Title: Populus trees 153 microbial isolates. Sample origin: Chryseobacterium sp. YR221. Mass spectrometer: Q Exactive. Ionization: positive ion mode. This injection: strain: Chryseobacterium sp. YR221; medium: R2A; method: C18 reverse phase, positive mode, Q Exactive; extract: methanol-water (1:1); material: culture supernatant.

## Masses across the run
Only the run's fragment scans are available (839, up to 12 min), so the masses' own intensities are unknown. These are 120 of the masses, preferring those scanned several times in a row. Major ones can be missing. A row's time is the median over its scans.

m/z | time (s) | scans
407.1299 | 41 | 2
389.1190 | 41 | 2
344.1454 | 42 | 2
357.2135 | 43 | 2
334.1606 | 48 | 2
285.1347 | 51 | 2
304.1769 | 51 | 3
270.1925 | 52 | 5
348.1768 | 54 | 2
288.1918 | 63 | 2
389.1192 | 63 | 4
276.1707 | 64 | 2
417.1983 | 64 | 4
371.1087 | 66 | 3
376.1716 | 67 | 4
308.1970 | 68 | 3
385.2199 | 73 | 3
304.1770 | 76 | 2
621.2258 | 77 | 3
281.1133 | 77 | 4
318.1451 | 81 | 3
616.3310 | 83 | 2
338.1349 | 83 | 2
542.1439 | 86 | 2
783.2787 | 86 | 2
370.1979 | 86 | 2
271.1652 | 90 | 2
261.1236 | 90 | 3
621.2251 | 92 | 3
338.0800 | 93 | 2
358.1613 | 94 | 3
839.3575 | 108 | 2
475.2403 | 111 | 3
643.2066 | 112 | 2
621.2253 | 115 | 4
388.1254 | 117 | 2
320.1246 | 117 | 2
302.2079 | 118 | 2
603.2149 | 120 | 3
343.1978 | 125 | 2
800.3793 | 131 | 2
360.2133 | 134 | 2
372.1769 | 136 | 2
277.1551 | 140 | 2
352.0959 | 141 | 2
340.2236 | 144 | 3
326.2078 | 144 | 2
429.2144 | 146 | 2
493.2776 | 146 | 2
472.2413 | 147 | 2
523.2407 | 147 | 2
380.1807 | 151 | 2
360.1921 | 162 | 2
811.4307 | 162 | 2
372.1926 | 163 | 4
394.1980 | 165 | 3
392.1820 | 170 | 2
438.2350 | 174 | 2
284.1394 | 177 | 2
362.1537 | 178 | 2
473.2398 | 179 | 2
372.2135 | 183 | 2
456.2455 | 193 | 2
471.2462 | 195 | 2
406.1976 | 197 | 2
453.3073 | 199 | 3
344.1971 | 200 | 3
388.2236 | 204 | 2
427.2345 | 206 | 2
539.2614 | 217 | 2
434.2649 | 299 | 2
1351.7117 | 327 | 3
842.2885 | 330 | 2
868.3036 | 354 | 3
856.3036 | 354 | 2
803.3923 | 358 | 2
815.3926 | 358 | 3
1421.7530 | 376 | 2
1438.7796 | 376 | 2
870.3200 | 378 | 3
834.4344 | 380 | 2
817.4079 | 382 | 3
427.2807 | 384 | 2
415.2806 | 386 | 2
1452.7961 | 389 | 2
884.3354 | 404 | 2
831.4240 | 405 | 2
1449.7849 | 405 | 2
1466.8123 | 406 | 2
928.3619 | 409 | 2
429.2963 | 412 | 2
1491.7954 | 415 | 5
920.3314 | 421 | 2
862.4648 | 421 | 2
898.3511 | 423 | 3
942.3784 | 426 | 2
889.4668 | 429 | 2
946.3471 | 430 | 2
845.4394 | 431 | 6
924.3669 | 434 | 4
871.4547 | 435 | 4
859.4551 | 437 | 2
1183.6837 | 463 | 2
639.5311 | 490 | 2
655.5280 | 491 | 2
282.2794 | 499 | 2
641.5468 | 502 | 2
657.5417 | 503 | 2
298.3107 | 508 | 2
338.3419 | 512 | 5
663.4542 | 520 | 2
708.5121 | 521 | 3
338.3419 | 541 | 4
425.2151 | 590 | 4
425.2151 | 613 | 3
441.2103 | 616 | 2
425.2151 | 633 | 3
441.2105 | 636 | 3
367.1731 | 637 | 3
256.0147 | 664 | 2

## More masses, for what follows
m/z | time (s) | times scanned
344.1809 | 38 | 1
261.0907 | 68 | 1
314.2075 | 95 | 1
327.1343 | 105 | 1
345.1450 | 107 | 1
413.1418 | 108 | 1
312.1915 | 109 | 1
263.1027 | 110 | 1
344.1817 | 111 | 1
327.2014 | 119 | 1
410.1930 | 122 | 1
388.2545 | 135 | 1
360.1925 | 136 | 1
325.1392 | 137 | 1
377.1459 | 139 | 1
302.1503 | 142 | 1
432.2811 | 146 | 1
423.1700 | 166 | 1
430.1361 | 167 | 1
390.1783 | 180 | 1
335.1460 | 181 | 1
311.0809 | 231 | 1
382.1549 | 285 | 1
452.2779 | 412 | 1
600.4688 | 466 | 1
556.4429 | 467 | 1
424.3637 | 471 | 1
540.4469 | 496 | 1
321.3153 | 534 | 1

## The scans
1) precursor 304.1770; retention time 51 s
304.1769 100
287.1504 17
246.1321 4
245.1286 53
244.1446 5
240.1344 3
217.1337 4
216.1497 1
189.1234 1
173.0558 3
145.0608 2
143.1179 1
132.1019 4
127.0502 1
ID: Losses from the precursor: NH3 to 287.1504. Tentatively N=C(N)NCCCC1NC(=O)C(Cc2ccccc2)NC1=O or a related isomer (C15H21N5O2, [M+H]+). (p = 0.63) Class: Carboxylic acids and derivatives.

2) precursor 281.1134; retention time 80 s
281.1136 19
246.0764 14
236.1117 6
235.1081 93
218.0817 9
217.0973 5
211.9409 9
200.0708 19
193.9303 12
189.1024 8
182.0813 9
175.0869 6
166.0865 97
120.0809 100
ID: Neutral losses: CH2O2 (formic acid (or H2O + CO)) to 235.1081. Marker ions: 120.0809 phenylalanine immonium. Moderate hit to Asp-Phe, NC(CC(=O)O)C(O)=NC(Cc1ccccc1)C(=O)O; C13H16N2O5 as [M+H]+. The formula is firmer than the structure. Class: Organic acids and derivatives / Carboxylic acids and derivatives.

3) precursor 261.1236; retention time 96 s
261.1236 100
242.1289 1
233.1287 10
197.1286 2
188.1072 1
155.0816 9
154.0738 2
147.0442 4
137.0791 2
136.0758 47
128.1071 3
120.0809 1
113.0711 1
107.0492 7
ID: Neutral losses: CO (carbon monoxide) to 233.1287. Diagnostic: 136.0758 tyrosine immonium. [M+H]+ of C14H16N2O3. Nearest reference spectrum cyclo(tyrosyl-prolyl), O=C1C(Cc2ccc(O)cc2)N=C(O)C2CCCN12; the fit is partial, so an isomer is as likely. Belongs to Carboxylic acids and derivatives.

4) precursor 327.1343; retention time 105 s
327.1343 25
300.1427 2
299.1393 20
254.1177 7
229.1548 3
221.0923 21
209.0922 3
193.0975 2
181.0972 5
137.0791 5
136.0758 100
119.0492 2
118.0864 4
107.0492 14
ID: Losses from the precursor: CO to 299.1393. Tentatively O=C1NC(Cc2ccc(O)cc2)C(=O)NC1Cc1ccc(O)cc1 or a related isomer (C18H18N2O4, [M+H]+). (p = 0.68)

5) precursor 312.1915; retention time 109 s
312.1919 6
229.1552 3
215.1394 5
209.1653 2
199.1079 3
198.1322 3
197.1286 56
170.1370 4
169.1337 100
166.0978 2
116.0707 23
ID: Tentatively Pro-Val-Pro, CC(C)C(NC(=O)C1CCCN1)C(=O)N1CCCC1C(=O)O or a related isomer (C15H25N3O4, [M+H]+). (p = 0.52). Class: Carboxylic acids and derivatives.
Structure candidates for C15H25N3O4 [M+H]+, most likely first:
- Pro-Val-Pro, CC(C)C(NC(=O)C1CCCN1)C(=O)N1CCCC1C(=O)O (30%)
- Val-pro-pro, CC(C)C(N)C(=O)N1CCCC1C(=O)N1CCCC1C(=O)O (11%)
- not listed (59%)

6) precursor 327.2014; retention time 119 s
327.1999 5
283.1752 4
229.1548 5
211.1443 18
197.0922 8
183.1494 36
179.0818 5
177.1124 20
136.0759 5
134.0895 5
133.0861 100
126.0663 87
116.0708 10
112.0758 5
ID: Tentatively heptaethylene glycol, OCCOCCOCCOCCOCCOCCOCCO (C14H30O8, [M+H]+).

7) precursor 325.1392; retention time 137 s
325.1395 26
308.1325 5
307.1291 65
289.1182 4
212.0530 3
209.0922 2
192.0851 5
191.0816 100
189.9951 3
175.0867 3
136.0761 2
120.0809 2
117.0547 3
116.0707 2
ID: Losses from the precursor: H2O to 307.1291. Tentatively Quinoxalinedione + 2Methyl +, Cc1cc2[nH]c(=O)c(=O)n(CC(O)C(O)C(O)CO)c2cc1C (C15H20N2O6, [M+H]+). (p = 0.56). Class: Diazanaphthalenes.
Structure candidates for C15H20N2O6 [M+H]+, most likely first:
- Quinoxalinedione + 2Methyl +, Cc1cc2[nH]c(=O)c(=O)n(CC(O)C(O)C(O)CO)c2cc1C (56%)
- CC1NC(=O)c2ccccc2N(CC(O)C(O)C(O)CO)C1=O (4%)
- Cc1cc2[nH]c(=O)c(=O)[nH]c2c(CC(O)C(O)C(O)CO)c1C (4%)
- not listed (36%)

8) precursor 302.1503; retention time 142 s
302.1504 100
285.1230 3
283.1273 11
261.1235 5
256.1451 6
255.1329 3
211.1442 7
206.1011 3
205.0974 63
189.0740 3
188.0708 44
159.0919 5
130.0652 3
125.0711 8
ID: Fragment formulas: 256.1451 C15H18N3O+, 205.0974 C11H13N2O2+, 188.0708 C11H10NO2+, 125.0711 C6H9N2O+. Tentatively prolyltryptophan, O=C(O)C(Cc1c[nH]c2ccccc12)NC(=O)C1CCCN1 or a related isomer (C16H19N3O3, [M+H]+). (p = 0.51). Class: Carboxylic acids and derivatives.
Structure candidates for C16H19N3O3 [M+H]+, most likely first:
- prolyltryptophan, O=C(O)C(Cc1c[nH]c2ccccc12)NC(=O)C1CCCN1 (35%)
- not listed (65%)

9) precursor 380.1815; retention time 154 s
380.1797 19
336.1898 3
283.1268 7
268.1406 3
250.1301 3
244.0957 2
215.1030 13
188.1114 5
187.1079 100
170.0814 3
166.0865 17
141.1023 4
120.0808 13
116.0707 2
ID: Tentatively Asp-Val-Phe, CC(C)C(NC(=O)C(N)CC(=O)O)C(=O)NC(Cc1ccccc1)C(=O)O or a related isomer (C18H25N3O6, [M+H]+). (p = 0.54)

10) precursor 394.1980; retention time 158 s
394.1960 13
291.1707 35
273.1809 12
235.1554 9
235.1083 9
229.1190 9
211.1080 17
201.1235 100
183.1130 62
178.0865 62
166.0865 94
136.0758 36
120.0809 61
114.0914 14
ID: Likely Glu-Val-Phe, CC(C)C(NC(=O)C(N)CCC(=O)O)C(=O)NC(Cc1ccccc1)C(=O)O or a close isomer (C19H27N3O6, [M+H]+). (p = 0.76)

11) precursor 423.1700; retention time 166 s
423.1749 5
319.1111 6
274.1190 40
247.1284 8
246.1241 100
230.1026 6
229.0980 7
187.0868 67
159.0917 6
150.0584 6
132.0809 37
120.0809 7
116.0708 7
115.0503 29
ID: Fragment formulas: 274.1190 C14H16N3O3+, 246.1241 C13H16N3O2+, 187.0868 C11H11N2O+, 132.0809 C9H10N+. Tentatively CSCCC(NC(=O)C(Cc1c[nH]c2ccccc12)NC(=O)C(N)CO)C(=O)O or a related isomer (C19H26N4O5S, [M+H]+). (p = 0.52).
Structure candidates for C19H26N4O5S [M+H]+, most likely first:
- CSCCC(NC(=O)C(Cc1c[nH]c2ccccc12)NC(=O)C(N)CO)C(=O)O (42%)
- not listed (58%)

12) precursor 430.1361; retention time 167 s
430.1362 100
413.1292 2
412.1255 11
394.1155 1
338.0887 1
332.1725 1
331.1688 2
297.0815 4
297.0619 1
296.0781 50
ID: Losses from the precursor: H2O to 412.1255. Fragments: 412.1255 C19H18N5O6+, 296.0781 C14H10N5O3+. Tentatively O=c1[nH]c(=O)c2nc(-c3c[nH]c4ccccc34)c(=O)n(CC(O)C(O)C(O)CO)c2[nH]1 (C19H19N5O7, [M+H]+). (p = 0.63). Class: Pteridines and derivatives.
Structure candidates for C19H19N5O7 [M+H]+, most likely first:
- O=c1[nH]c(=O)c2nc(-c3c[nH]c4ccccc34)c(=O)n(CC(O)C(O)C(O)CO)c2[nH]1 (63%)
- not listed (37%)

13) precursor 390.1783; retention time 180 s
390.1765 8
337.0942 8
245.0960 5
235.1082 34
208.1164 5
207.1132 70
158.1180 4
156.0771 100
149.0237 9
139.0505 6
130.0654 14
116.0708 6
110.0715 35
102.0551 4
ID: Assigned product ions: 207.1132 C11H15N2O2+, 156.0771 C6H10N3O2+, 110.0715 C5H8N3+. Tentatively NC(CO)C(=O)NC(Cc1ccccc1)C(=O)NC(Cc1cnc[nH]1)C(=O)O or a related isomer (C18H23N5O5, [M+H]+). (p = 0.51). Class: Polypeptides.
Structure candidates for C18H23N5O5 [M+H]+, most likely first:
- NC(CO)C(=O)NC(Cc1ccccc1)C(=O)NC(Cc1cnc[nH]1)C(=O)O (18%)
- not listed (82%)

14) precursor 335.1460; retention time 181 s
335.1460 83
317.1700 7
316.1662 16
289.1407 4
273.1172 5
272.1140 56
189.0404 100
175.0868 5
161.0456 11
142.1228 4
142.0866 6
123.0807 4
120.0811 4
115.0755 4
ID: [M+H]+ of C14H26N2O3S2, probably Lipoyllysine, NC(CCCCNC(=O)CCCCC1CCSS1)C(=O)O. (p = 0.71).
Structure candidates for C14H26N2O3S2 [M+H]+, most likely first:
- Lipoyllysine, NC(CCCCNC(=O)CCCCC1CCSS1)C(=O)O (71%)
- not listed (29%)

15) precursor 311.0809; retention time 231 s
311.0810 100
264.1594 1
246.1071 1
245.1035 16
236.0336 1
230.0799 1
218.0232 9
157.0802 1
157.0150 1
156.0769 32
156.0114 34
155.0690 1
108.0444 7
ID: Fragment formulas: 245.1035 C12H13N4O2+, 218.0232 C6H8N3O4S+, 156.0769 C6H10N3O2+, 156.0114 C6H6NO2S+, 108.0444 C6H6NO+. Neutral formula C12H14N4O4S ([M+H]+); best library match Sulfadimethoxine, SMILES COc1cc(NS(=O)(=O)c2ccc(N)cc2)nc(OC)n1. Class: Benzene and substituted derivatives.

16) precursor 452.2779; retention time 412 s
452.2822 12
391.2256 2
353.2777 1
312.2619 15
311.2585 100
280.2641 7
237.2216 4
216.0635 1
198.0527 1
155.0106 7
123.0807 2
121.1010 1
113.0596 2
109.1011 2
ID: [M+H]+ of LPE 16:1, C21H42NO7P (rule-based lipid annotation). The chain is known only by its carbons and double bonds.

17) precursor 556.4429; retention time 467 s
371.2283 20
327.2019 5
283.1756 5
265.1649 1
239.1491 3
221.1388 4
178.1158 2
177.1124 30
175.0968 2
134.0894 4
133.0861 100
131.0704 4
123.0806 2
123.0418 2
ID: Tentatively Octaethylene glycol monododecyl ether, CCCCCCCCCCCCOCCOCCOCCOCCOCCOCCOCCOCCO or a related isomer (C28H58O9, [M+NH4]+). (p = 0.68) Class: Organooxygen compounds.

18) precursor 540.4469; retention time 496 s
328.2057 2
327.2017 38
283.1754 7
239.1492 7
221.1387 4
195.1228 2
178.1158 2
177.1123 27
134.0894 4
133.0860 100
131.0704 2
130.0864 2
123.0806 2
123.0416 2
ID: Fragment formulas: 327.2017 C14H31O8+, 283.1754 C12H27O7+, 239.1492 C10H23O6+. Tentatively CCCCCCCCCCCCCCOCCOCCOCCOCCOCCOCCOCCO or a related isomer (C28H58O8, [M+NH4]+). (p = 0.51) Class: Organooxygen compounds.

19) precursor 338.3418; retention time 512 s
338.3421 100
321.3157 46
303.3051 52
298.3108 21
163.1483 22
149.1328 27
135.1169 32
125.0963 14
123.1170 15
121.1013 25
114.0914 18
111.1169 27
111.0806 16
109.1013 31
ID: C22H43NO, seen as [M+H]+: FA 22:1 amide. (fatty acid amide)

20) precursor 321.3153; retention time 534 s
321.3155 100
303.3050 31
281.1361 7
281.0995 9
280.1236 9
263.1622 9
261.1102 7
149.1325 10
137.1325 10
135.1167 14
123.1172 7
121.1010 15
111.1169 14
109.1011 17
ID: Losses from the precursor: H2O to 303.3050. Tentatively the lipid FA 22:1 (C22H42O2, [M+H-H2O]+). (p = 0.56)

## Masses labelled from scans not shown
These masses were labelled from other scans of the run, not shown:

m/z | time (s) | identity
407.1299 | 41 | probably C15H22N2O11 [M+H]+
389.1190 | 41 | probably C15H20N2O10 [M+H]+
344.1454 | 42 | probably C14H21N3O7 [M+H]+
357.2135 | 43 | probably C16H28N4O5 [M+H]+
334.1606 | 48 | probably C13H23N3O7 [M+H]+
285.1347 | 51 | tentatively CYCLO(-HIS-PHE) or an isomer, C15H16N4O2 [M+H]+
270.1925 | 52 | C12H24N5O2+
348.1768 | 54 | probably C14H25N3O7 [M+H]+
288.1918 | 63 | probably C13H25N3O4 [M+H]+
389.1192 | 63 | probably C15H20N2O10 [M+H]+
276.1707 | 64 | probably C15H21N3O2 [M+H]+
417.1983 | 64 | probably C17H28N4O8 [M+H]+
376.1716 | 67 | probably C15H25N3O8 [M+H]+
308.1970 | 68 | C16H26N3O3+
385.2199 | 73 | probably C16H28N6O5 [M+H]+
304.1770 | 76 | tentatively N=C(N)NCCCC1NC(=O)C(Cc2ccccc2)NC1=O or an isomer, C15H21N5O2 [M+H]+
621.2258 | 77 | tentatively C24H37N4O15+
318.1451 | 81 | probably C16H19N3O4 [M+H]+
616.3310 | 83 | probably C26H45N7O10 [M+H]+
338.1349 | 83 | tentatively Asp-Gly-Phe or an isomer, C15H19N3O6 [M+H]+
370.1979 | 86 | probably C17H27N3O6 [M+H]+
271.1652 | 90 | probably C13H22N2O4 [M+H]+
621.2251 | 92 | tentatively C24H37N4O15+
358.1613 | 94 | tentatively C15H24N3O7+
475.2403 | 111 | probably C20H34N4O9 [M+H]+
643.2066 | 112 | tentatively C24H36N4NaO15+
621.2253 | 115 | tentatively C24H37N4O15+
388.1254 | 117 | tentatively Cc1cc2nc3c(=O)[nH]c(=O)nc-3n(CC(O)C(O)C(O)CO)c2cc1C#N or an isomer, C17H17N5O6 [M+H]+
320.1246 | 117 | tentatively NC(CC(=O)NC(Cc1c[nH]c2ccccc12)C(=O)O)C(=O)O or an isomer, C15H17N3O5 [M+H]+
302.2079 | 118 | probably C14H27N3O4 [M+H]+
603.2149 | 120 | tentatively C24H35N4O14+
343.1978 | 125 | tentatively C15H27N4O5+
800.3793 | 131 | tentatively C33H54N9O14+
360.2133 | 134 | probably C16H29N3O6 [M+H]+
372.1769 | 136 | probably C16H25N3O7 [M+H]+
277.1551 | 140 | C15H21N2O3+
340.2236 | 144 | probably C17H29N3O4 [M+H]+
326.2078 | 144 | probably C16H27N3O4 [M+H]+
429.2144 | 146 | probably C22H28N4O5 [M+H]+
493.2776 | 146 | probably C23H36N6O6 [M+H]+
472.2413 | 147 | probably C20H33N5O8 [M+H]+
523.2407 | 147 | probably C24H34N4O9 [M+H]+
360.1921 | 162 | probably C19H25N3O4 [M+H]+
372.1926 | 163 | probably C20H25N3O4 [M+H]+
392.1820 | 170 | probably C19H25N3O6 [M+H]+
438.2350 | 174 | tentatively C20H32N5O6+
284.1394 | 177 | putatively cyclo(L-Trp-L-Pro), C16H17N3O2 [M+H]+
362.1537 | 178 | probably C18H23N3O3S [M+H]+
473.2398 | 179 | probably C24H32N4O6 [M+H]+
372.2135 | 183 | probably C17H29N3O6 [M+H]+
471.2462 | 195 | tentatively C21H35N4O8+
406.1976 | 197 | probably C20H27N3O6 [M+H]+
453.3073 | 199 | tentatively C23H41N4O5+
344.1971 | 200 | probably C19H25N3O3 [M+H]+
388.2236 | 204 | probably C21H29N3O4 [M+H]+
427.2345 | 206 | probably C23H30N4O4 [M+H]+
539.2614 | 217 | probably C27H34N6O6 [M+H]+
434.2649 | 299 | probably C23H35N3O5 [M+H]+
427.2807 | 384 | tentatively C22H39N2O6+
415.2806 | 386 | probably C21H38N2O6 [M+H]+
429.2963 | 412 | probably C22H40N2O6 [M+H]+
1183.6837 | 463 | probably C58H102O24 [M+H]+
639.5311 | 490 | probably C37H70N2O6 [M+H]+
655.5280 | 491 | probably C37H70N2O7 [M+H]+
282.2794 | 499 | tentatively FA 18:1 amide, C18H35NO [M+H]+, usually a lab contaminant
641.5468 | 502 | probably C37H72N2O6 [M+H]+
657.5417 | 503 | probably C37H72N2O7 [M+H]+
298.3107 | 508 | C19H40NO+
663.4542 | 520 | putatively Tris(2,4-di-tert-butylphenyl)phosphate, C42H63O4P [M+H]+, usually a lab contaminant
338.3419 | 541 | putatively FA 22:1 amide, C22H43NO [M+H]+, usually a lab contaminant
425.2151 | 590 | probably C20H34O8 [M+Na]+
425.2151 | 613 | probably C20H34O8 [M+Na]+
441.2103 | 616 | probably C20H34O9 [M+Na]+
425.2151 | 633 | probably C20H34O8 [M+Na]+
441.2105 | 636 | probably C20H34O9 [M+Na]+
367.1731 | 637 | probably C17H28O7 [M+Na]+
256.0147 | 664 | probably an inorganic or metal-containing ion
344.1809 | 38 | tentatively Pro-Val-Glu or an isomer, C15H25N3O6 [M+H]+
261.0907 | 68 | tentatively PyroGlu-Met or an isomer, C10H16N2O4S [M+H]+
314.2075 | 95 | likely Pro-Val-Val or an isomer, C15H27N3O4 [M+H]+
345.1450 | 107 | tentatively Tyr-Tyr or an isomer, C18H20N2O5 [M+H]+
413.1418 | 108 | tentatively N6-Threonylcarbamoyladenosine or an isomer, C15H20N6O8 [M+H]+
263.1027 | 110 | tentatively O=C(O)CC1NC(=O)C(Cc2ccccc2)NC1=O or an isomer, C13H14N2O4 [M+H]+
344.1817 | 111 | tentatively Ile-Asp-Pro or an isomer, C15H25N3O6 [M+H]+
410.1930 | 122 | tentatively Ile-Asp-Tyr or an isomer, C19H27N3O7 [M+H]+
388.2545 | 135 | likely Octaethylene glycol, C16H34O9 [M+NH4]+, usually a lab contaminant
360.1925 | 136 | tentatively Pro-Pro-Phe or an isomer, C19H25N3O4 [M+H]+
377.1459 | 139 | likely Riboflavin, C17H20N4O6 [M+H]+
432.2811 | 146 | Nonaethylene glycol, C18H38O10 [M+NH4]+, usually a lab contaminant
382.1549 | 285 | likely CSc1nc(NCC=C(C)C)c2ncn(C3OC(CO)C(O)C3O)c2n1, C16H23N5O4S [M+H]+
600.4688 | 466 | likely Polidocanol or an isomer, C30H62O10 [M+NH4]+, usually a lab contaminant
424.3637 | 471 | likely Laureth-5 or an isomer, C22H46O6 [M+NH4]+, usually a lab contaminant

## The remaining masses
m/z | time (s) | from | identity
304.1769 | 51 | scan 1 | tentatively N=C(N)NCCCC1NC(=O)C(Cc2ccccc2)NC1=O or an isomer, C15H21N5O2 [M+H]+
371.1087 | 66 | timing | probably [M+H-H2O]+ of the molecule that gives 389.1192 (C15H20N2O10)
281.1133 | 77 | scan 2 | tentatively Asp-Phe or an isomer, C13H16N2O5 [M+H]+
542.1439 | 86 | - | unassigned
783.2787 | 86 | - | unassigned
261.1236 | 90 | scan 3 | tentatively cyclo(tyrosyl-prolyl) or an isomer, C14H16N2O3 [M+H]+
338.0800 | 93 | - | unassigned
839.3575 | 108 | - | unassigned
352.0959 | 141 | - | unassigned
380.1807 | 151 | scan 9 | tentatively Asp-Val-Phe or an isomer, C18H25N3O6 [M+H]+
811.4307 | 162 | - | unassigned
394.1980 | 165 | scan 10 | likely Glu-Val-Phe or an isomer, C19H27N3O6 [M+H]+
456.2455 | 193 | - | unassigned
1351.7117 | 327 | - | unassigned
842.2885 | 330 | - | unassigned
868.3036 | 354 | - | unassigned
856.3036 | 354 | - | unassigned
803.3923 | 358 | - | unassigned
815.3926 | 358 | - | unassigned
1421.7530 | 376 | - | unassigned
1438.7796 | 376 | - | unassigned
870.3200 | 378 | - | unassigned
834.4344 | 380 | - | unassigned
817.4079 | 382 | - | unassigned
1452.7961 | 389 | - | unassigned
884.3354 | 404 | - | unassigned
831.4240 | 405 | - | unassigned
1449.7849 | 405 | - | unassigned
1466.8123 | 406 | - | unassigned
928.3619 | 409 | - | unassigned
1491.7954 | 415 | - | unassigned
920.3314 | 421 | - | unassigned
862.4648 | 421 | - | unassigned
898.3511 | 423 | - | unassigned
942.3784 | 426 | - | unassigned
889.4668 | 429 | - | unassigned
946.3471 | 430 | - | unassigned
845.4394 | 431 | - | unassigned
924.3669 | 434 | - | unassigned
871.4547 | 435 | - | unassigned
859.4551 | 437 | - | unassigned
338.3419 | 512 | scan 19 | putatively FA 22:1 amide, C22H43NO [M+H]+, usually a lab contaminant
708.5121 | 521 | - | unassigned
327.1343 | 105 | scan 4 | tentatively O=C1NC(Cc2ccc(O)cc2)C(=O)NC1Cc1ccc(O)cc1 or an isomer, C18H18N2O4 [M+H]+
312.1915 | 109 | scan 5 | tentatively Pro-Val-Pro or an isomer, C15H25N3O4 [M+H]+
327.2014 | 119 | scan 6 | tentatively heptaethylene glycol, C14H30O8 [M+H]+, usually a lab contaminant
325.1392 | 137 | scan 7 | tentatively Quinoxalinedione + 2Methyl +, C15H20N2O6 [M+H]+
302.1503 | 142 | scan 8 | tentatively prolyltryptophan or an isomer, C16H19N3O3 [M+H]+
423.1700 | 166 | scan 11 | tentatively CSCCC(NC(=O)C(Cc1c[nH]c2ccccc12)NC(=O)C(N)CO)C(=O)O or an isomer, C19H26N4O5S [M+H]+
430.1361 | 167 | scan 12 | tentatively O=c1[nH]c(=O)c2nc(-c3c[nH]c4ccccc34)c(=O)n(CC(O)C(O)C(O)CO)c2[nH]1, C19H19N5O7 [M+H]+
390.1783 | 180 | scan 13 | tentatively NC(CO)C(=O)NC(Cc1ccccc1)C(=O)NC(Cc1cnc[nH]1)C(=O)O or an isomer, C18H23N5O5 [M+H]+
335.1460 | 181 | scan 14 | likely Lipoyllysine, C14H26N2O3S2 [M+H]+
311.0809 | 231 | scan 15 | putatively Sulfadimethoxine, C12H14N4O4S [M+H]+, often an added standard
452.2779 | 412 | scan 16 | LPE 16:1, C21H42NO7P [M+H]+
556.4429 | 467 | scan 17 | tentatively Octaethylene glycol monododecyl ether or an isomer, C28H58O9 [M+NH4]+, usually a lab contaminant
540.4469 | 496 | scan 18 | tentatively CCCCCCCCCCCCCCOCCOCCOCCOCCOCCOCCOCCO or an isomer, C28H58O8 [M+NH4]+, usually a lab contaminant
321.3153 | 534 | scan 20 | tentatively FA 22:1, C22H42O2 [M+H-H2O]+

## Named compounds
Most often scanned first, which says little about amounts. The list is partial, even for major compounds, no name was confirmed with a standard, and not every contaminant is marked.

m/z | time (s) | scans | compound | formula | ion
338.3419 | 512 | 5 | putatively FA 22:1 amide, usually a lab contaminant | C22H43NO | [M+H]+
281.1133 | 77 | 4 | tentatively Asp-Phe or an isomer | C13H16N2O5 | [M+H]+
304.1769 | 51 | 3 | tentatively N=C(N)NCCCC1NC(=O)C(Cc2ccccc2)NC1=O or an isomer | C15H21N5O2 | [M+H]+
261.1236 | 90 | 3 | tentatively cyclo(tyrosyl-prolyl) or an isomer | C14H16N2O3 | [M+H]+
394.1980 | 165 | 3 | likely Glu-Val-Phe or an isomer | C19H27N3O6 | [M+H]+
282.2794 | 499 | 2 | tentatively FA 18:1 amide, usually a lab contaminant | C18H35NO | [M+H]+
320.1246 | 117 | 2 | tentatively NC(CC(=O)NC(Cc1c[nH]c2ccccc12)C(=O)O)C(=O)O or an isomer | C15H17N3O5 | [M+H]+
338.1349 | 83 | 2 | tentatively Asp-Gly-Phe or an isomer | C15H19N3O6 | [M+H]+
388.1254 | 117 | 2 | tentatively Cc1cc2nc3c(=O)[nH]c(=O)nc-3n(CC(O)C(O)C(O)CO)c2cc1C#N or an isomer | C17H17N5O6 | [M+H]+
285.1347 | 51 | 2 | tentatively CYCLO(-HIS-PHE) or an isomer | C15H16N4O2 | [M+H]+
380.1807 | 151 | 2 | tentatively Asp-Val-Phe or an isomer | C18H25N3O6 | [M+H]+
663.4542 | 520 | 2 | putatively Tris(2,4-di-tert-butylphenyl)phosphate, usually a lab contaminant | C42H63O4P | [M+H]+
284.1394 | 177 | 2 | putatively cyclo(L-Trp-L-Pro) | C16H17N3O2 | [M+H]+
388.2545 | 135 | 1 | likely Octaethylene glycol, usually a lab contaminant | C16H34O9 | [M+NH4]+
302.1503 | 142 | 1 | tentatively prolyltryptophan or an isomer | C16H19N3O3 | [M+H]+
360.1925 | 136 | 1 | tentatively Pro-Pro-Phe or an isomer | C19H25N3O4 | [M+H]+
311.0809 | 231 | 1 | putatively Sulfadimethoxine, often an added standard | C12H14N4O4S | [M+H]+
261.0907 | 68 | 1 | tentatively PyroGlu-Met or an isomer | C10H16N2O4S | [M+H]+
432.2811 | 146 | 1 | Nonaethylene glycol, usually a lab contaminant | C18H38O10 | [M+NH4]+
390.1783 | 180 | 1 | tentatively NC(CO)C(=O)NC(Cc1ccccc1)C(=O)NC(Cc1cnc[nH]1)C(=O)O or an isomer | C18H23N5O5 | [M+H]+
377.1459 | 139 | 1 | likely Riboflavin | C17H20N4O6 | [M+H]+
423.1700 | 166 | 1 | tentatively CSCCC(NC(=O)C(Cc1c[nH]c2ccccc12)NC(=O)C(N)CO)C(=O)O or an isomer | C19H26N4O5S | [M+H]+
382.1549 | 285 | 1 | likely CSc1nc(NCC=C(C)C)c2ncn(C3OC(CO)C(O)C3O)c2n1 | C16H23N5O4S | [M+H]+
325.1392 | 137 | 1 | tentatively Quinoxalinedione + 2Methyl + | C15H20N2O6 | [M+H]+
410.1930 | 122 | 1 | tentatively Ile-Asp-Tyr or an isomer | C19H27N3O7 | [M+H]+
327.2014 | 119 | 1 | tentatively heptaethylene glycol, usually a lab contaminant | C14H30O8 | [M+H]+
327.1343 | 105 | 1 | tentatively O=C1NC(Cc2ccc(O)cc2)C(=O)NC1Cc1ccc(O)cc1 or an isomer | C18H18N2O4 | [M+H]+
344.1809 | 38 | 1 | tentatively Pro-Val-Glu or an isomer | C15H25N3O6 | [M+H]+
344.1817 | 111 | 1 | tentatively Ile-Asp-Pro or an isomer | C15H25N3O6 | [M+H]+
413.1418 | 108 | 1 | tentatively N6-Threonylcarbamoyladenosine or an isomer | C15H20N6O8 | [M+H]+
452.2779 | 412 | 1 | LPE 16:1 | C21H42NO7P | [M+H]+
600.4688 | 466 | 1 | likely Polidocanol or an isomer, usually a lab contaminant | C30H62O10 | [M+NH4]+
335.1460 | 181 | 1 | likely Lipoyllysine | C14H26N2O3S2 | [M+H]+
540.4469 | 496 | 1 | tentatively CCCCCCCCCCCCCCOCCOCCOCCOCCOCCOCCOCCO or an isomer, usually a lab contaminant | C28H58O8 | [M+NH4]+
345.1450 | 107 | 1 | tentatively Tyr-Tyr or an isomer | C18H20N2O5 | [M+H]+
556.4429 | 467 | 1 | tentatively Octaethylene glycol monododecyl ether or an isomer, usually a lab contaminant | C28H58O9 | [M+NH4]+
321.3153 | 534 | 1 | tentatively FA 22:1 | C22H42O2 | [M+H-H2O]+
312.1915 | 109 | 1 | tentatively Pro-Val-Pro or an isomer | C15H25N3O4 | [M+H]+
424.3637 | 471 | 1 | likely Laureth-5 or an isomer, usually a lab contaminant | C22H46O6 | [M+NH4]+
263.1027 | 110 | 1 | tentatively O=C(O)CC1NC(=O)C(Cc2ccccc2)NC1=O or an isomer | C13H14N2O4 | [M+H]+
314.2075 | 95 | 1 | likely Pro-Val-Val or an isomer | C15H27N3O4 | [M+H]+
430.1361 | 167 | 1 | tentatively O=c1[nH]c(=O)c2nc(-c3c[nH]c4ccccc34)c(=O)n(CC(O)C(O)C(O)CO)c2[nH]1 | C19H19N5O7 | [M+H]+